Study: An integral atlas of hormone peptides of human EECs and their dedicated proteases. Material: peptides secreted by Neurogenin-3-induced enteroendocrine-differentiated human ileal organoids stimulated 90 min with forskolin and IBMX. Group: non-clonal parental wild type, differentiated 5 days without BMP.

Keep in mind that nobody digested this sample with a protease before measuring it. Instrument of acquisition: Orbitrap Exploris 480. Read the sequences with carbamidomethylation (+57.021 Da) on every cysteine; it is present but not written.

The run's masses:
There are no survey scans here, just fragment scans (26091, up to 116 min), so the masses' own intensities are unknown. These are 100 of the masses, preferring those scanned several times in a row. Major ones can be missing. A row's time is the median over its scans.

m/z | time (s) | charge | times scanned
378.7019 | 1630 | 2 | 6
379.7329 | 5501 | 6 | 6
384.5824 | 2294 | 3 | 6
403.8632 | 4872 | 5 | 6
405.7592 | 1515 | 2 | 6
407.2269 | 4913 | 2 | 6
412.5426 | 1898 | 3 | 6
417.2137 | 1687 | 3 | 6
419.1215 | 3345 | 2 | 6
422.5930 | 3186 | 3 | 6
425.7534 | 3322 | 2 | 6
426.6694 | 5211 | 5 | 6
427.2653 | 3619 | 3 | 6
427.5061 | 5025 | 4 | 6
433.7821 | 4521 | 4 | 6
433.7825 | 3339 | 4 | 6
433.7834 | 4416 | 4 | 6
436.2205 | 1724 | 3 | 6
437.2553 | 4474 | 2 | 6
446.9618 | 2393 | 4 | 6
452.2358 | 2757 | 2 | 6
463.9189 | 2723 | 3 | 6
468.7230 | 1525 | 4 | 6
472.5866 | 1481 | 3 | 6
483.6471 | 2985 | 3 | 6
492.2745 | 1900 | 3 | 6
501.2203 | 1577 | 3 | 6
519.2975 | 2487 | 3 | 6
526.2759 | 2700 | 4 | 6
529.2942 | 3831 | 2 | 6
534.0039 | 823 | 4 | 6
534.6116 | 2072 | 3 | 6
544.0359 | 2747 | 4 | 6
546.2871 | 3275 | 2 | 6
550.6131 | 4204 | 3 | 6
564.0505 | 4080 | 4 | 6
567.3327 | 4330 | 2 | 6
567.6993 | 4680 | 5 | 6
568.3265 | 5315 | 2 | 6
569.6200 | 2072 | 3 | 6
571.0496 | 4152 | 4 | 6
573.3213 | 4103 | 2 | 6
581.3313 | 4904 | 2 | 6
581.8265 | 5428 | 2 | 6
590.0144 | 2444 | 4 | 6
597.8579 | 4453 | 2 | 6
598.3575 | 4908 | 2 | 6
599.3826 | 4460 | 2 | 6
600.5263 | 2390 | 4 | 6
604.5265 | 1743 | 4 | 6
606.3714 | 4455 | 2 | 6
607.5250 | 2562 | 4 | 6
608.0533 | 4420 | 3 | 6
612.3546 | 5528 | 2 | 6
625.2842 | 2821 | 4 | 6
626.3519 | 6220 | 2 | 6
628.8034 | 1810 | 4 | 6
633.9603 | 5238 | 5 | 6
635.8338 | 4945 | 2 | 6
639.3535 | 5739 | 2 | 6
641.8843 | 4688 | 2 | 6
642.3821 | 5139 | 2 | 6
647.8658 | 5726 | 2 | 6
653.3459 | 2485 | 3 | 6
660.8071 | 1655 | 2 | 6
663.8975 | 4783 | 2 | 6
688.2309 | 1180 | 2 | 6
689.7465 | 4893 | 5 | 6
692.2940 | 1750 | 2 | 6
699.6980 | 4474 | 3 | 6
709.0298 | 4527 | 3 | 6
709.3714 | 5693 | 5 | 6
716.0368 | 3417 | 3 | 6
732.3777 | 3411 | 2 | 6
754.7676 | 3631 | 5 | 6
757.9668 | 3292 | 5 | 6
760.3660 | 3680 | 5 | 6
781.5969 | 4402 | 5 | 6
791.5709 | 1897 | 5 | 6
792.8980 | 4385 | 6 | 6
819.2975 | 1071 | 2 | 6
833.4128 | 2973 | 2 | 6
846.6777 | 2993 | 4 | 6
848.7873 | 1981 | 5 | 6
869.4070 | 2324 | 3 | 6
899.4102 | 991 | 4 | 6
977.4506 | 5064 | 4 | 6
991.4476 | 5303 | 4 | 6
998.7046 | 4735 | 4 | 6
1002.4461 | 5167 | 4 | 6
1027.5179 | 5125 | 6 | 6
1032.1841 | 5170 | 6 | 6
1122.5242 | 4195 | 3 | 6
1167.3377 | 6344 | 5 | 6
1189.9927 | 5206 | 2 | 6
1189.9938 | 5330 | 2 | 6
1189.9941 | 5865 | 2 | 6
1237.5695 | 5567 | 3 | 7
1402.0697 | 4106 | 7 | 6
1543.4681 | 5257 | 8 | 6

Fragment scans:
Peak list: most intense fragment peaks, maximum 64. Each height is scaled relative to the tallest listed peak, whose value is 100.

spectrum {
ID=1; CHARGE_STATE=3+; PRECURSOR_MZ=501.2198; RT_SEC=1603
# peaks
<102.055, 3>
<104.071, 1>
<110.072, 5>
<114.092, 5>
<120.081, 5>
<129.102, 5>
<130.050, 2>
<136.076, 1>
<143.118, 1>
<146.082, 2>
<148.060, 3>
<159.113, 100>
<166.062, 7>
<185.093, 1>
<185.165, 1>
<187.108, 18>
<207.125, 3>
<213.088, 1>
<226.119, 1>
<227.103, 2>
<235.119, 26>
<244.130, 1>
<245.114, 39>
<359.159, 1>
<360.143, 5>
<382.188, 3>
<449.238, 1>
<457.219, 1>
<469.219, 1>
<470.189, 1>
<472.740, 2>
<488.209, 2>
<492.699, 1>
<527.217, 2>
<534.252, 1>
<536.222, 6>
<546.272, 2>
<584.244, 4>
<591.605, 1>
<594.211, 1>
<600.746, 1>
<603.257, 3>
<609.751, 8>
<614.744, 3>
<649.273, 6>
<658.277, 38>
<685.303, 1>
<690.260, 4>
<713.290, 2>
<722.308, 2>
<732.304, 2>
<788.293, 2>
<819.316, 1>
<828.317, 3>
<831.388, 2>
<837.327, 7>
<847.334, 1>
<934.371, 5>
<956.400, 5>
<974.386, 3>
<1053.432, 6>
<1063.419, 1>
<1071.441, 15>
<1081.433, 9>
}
Candidates:
1) SVPHFSDEDKDPE | 99%
Marked peaks:
148.060: y1
245.114: y2
360.143: y3
603.257: y5
732.304: y6
847.334: y7
934.371: y8
1081.433: y9
609.751: y10 2+
658.277: y11 2+
187.108: b2
130.050: y1-H2O
227.103: y2-H2O
1063.419: y9-H2O
600.746: y10-H2O 2+
649.273: y11-H2O 2+
159.113: a2
185.093: DP-CO internal
207.125: PH-CO internal
213.088: DP internal
235.119: PH internal
244.130: DK internal
359.159: DKD internal
382.188: PHF internal
469.219: PHFS internal
584.244: PHFSD internal
713.290: PHFSDE internal
102.055: imm(E)
110.072: imm(H)
120.081: imm(F)

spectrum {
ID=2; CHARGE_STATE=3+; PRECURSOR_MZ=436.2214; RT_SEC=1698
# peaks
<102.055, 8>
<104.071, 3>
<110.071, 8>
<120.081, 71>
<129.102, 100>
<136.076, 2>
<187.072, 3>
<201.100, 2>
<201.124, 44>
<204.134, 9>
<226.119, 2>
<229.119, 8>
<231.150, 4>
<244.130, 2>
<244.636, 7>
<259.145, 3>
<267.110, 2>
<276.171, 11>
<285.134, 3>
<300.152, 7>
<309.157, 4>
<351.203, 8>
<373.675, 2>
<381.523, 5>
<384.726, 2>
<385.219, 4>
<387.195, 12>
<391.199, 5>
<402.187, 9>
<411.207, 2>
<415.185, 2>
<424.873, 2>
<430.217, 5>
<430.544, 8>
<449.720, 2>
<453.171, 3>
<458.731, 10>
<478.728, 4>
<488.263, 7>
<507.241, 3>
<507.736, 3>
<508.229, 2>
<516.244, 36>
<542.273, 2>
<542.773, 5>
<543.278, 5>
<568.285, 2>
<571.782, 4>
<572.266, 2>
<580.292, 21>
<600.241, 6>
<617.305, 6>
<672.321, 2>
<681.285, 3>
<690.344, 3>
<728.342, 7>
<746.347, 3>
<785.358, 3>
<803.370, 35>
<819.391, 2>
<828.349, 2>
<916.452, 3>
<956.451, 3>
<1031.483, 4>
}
Candidates:
1) FKDLGEEHFKG | 99%
Marked peaks:
204.134: y2
351.203: y3
488.263: y4
244.636: y4 2+
617.305: y5
309.157: y5 2+
746.347: y6
373.675: y6 2+
803.370: y7
402.187: y7 2+
916.452: y8
458.731: y8 2+
1031.483: y9
516.244: y9 2+
580.292: y10 2+
387.195: y10 3+
276.171: b2
391.199: b3
690.344: b6
819.391: b7
956.451: b8
478.728: b8 2+
300.152: y5-H2O 2+
728.342: y6-H2O
785.358: y7-H2O
507.241: y9-H2O 2+
507.736: y9-NH3 2+
571.782: y10-NH3 2+
259.145: b2-NH3
244.130: b4-NH3 2+
430.217: precursor-H2O 3+
430.544: precursor-NH3 3+
187.072: GE internal
201.124: DL-CO internal
229.119: DL internal
267.110: EH internal
285.134: HF internal
415.185: DLGE internal
453.171: GEEH internal
542.273: EHFK internal
102.055: imm(E)
110.071: imm(H)
120.081: imm(F)

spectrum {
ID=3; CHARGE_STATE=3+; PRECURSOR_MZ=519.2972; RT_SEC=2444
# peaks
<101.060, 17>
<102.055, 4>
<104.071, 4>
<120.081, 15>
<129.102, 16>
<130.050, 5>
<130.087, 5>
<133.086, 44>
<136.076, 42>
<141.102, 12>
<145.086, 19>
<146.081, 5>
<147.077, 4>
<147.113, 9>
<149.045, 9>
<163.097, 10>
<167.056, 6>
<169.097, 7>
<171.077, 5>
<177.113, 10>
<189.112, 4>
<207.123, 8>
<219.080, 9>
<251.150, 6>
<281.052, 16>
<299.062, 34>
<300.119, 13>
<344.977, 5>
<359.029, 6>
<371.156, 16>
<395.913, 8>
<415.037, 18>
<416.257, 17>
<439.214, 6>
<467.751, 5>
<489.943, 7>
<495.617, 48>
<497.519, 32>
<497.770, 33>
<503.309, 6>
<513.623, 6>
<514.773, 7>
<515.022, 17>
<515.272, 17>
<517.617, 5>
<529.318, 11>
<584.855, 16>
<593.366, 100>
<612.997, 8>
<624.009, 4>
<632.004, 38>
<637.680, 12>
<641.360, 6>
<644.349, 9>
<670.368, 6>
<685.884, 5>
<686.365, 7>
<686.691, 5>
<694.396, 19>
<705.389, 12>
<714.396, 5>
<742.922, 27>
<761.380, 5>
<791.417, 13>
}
Candidates:
1) APSDPRLRQFLQK | 90%
Marked peaks:
147.113: y1
593.366: y9 2+
694.396: y11 2+
742.922: y12 2+
495.617: y12 3+
169.097: b2
371.156: b4
641.360: b11 2+
705.389: b12 2+
129.102: y1-H2O
130.087: y1-NH3
584.855: y9-NH3 2+
685.884: y11-NH3 2+
141.102: a2
513.623: precursor-NH3 3+
300.119: PSD internal
120.081: imm(F)

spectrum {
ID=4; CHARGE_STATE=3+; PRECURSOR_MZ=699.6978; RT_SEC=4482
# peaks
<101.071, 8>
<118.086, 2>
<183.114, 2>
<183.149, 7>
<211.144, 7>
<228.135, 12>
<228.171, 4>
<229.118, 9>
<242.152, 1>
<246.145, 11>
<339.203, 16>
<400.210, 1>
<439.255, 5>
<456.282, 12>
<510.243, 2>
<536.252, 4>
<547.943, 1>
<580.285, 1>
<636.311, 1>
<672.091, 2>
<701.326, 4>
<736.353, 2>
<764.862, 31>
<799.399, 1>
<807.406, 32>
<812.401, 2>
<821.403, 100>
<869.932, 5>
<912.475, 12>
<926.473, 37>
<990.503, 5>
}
Candidates:
1) GWRPSSREDSLEAGLPLQV | 99%
Marked peaks:
118.086: y1
246.145: y2
456.282: y4
400.210: b3
536.252: b9 2+
636.311: b11 2+
736.353: b13 2+
764.862: b14 2+
821.403: b15 2+
869.932: b16 2+
926.473: b17 2+
990.503: b18 2+
228.135: y2-H2O
229.118: y2-NH3
439.255: y4-NH3
812.401: b15-H2O 2+
183.149: LP-CO internal
211.144: LP internal
242.152: LQ internal
339.203: PLQ internal
101.071: imm(Q)

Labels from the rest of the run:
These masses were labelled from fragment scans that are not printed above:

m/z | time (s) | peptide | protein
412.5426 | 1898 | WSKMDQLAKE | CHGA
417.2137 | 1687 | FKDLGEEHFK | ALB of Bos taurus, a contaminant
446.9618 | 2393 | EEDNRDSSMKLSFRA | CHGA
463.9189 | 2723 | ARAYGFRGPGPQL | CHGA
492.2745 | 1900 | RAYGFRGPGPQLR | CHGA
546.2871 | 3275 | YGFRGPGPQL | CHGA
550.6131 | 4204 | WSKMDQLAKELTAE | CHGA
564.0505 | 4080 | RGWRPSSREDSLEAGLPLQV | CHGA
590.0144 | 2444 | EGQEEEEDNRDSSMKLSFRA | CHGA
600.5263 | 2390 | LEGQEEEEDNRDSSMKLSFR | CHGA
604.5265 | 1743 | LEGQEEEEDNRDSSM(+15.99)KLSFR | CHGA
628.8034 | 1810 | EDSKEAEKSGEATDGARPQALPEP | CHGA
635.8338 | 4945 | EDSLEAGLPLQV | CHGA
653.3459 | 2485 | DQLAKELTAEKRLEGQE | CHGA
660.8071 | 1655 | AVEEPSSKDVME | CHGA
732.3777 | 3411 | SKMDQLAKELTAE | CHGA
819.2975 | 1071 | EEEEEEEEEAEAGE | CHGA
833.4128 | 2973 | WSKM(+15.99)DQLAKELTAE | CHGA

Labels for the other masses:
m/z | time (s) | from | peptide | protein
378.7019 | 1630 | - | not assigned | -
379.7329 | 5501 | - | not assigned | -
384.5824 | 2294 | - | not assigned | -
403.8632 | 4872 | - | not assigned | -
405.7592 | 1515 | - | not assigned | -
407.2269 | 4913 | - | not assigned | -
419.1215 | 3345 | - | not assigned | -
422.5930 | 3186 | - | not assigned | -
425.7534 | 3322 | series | likely an ethoxylated polymer, in a series 44.026 Da apart in neutral mass | -
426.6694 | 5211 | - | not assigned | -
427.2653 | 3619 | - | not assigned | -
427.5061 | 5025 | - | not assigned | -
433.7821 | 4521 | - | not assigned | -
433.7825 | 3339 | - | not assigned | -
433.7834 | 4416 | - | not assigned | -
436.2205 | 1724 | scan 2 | FKDLGEEHFKG | ALB of Bos taurus, a contaminant
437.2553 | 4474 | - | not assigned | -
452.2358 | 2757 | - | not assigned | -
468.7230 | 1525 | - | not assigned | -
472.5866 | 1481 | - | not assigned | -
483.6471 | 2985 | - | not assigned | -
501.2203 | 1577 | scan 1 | SVPHFSDEDKDPE | SCG5
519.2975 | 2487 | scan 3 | APSDPRLRQFLQK | SST
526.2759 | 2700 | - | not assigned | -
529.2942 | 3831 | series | likely an ethoxylated polymer, in a series 44.026 Da apart in neutral mass | -
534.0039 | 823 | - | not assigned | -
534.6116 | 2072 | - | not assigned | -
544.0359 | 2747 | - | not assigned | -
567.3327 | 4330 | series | likely an ethoxylated polymer, in a series 44.026 Da apart in neutral mass | -
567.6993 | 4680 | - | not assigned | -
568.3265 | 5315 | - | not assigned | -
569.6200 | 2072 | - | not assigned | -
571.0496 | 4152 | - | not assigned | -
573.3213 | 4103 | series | likely an ethoxylated polymer, in a series 44.026 Da apart in neutral mass | -
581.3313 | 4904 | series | likely an ethoxylated polymer, in a series 44.026 Da apart in neutral mass | -
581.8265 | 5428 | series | likely an ethoxylated polymer, in a series 44.026 Da apart in neutral mass | -
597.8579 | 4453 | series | likely an ethoxylated polymer, in a series 44.026 Da apart in neutral mass | -
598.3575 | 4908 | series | likely an ethoxylated polymer, in a series 44.026 Da apart in neutral mass | -
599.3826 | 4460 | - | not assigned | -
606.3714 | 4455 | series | likely an ethoxylated polymer, in a series 44.026 Da apart in neutral mass | -
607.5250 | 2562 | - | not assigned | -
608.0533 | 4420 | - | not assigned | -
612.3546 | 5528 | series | likely an ethoxylated polymer, in a series 44.026 Da apart in neutral mass | -
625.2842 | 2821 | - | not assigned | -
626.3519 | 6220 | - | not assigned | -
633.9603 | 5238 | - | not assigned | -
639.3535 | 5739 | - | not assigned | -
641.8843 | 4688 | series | likely an ethoxylated polymer, in a series 44.026 Da apart in neutral mass | -
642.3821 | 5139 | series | likely an ethoxylated polymer, in a series 44.026 Da apart in neutral mass | -
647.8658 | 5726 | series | likely an ethoxylated polymer, in a series 44.026 Da apart in neutral mass | -
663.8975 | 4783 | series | likely an ethoxylated polymer, in a series 44.026 Da apart in neutral mass | -
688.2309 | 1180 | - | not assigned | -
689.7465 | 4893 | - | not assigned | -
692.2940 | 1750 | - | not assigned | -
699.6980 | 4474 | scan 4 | GWRPSSREDSLEAGLPLQV | CHGA
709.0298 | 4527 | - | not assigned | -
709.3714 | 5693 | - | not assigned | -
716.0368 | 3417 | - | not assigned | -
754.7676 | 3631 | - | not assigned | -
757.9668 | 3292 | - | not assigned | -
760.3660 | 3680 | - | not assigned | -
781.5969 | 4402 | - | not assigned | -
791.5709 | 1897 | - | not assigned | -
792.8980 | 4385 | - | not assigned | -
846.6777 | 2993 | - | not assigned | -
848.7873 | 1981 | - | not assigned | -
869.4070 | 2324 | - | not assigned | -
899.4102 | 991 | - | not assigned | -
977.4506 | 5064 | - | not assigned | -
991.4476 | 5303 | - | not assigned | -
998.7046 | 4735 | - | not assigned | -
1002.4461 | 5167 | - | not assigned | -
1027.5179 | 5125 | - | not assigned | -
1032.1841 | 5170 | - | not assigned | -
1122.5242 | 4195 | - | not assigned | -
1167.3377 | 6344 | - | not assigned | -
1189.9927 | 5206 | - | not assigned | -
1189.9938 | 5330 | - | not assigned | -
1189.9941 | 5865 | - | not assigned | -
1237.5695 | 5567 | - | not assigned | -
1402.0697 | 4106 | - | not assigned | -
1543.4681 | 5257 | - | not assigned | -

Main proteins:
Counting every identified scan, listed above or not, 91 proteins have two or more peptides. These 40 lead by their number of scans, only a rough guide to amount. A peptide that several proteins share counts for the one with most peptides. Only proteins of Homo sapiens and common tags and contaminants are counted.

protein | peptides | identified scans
Chromogranin-A (CHGA, P10645) | 396 | 1009
Albumin (ALB, P02769, Bos taurus), a common contaminant | 87 | 222
Secretogranin-1 (CHGB, P05060) | 86 | 192
Somatostatin (SST, P61278) | 40 | 51
Keratin, type I cytoskeletal 10 (KRT10, P13645), a common contaminant | 34 | 50
Keratin, type II cytoskeletal 8 (KRT8, P05787) | 41 | 47
Keratin, type I cytoskeletal 9 (KRT9, P35527), a common contaminant | 33 | 44
Keratin, type II cytoskeletal 1 (KRT1, P04264), a common contaminant | 24 | 40
Neuroendocrine protein 7B2 (SCG5, P05408) | 23 | 38
ProSAAS (PCSK1N, Q9UHG2) | 18 | 25
Retinoic acid-induced protein 3 (GPRC5A, Q8NFJ5) | 12 | 23
Keratin, type II cytoskeletal 2 epidermal (KRT2, P35908), a common contaminant | 15 | 19
Carbonic anhydrase 9 (CA9, Q16790) | 11 | 15
Olfactomedin-4 (OLFM4, Q6UX06) | 11 | 15
Syndecan-1 (SDC1, P18827) | 9 | 14
Golgi membrane protein 1 (GOLM1, Q8NBJ4) | 11 | 12
Neurosecretory protein VGF (VGF, O15240) | 9 | 12
Insulin, isoform 2 (INS-IGF2, F8WCM5) (or a close relative) | 5 | 12
Glyceraldehyde-3-phosphate dehydrogenase (GAPDH, P04406) | 9 | 11
CD99 antigen (CD99, P14209) | 5 | 11
Polymeric immunoglobulin receptor (PIGR, P01833) | 9 | 10
Gastrin (GAST, P01350) | 8 | 10
Beta-2-microglobulin (B2M, P61769) | 8 | 9
Dermcidin (DCD, P81605), a common contaminant | 8 | 9
Mucin-13 (MUC13, Q9H3R2) | 5 | 9
Carboxypeptidase E (CPE, P16870) | 2 | 9
Desmoglein-2 (DSG2, Q14126) | 6 | 8
Actin, cytoplasmic 2 (ACTG1, P63261) (or a close relative) | 5 | 8
Promotilin (MLN, P12872) | 5 | 8
Pyruvate kinase PKM (PKM, P14618) | 7 | 7
Pro-glucagon (GCG, P01275) | 6 | 7
Histone H1.4 (H1-4, P10412) | 5 | 7
Mucin-1 (MUC1, P15941) | 4 | 7
Neuroendocrine convertase 1 (PCSK1, P29120) | 4 | 7
Secretogranin-3 (SCG3, Q8WXD2) | 3 | 7
Catalase (CAT, P00432, Bos taurus), a common contaminant | 2 | 7
HLA class I histocompatibility antigen, A alpha chain (HLA-A, P04439) | 6 | 6
FXYD domain-containing ion transport regulator 3 (FXYD3, Q14802) | 5 | 6
Keratin, type I cytoskeletal 18 (KRT18, P05783) | 5 | 6
Histone H2A type 1-D (H2AC7, P20671) (or a close relative) | 5 | 5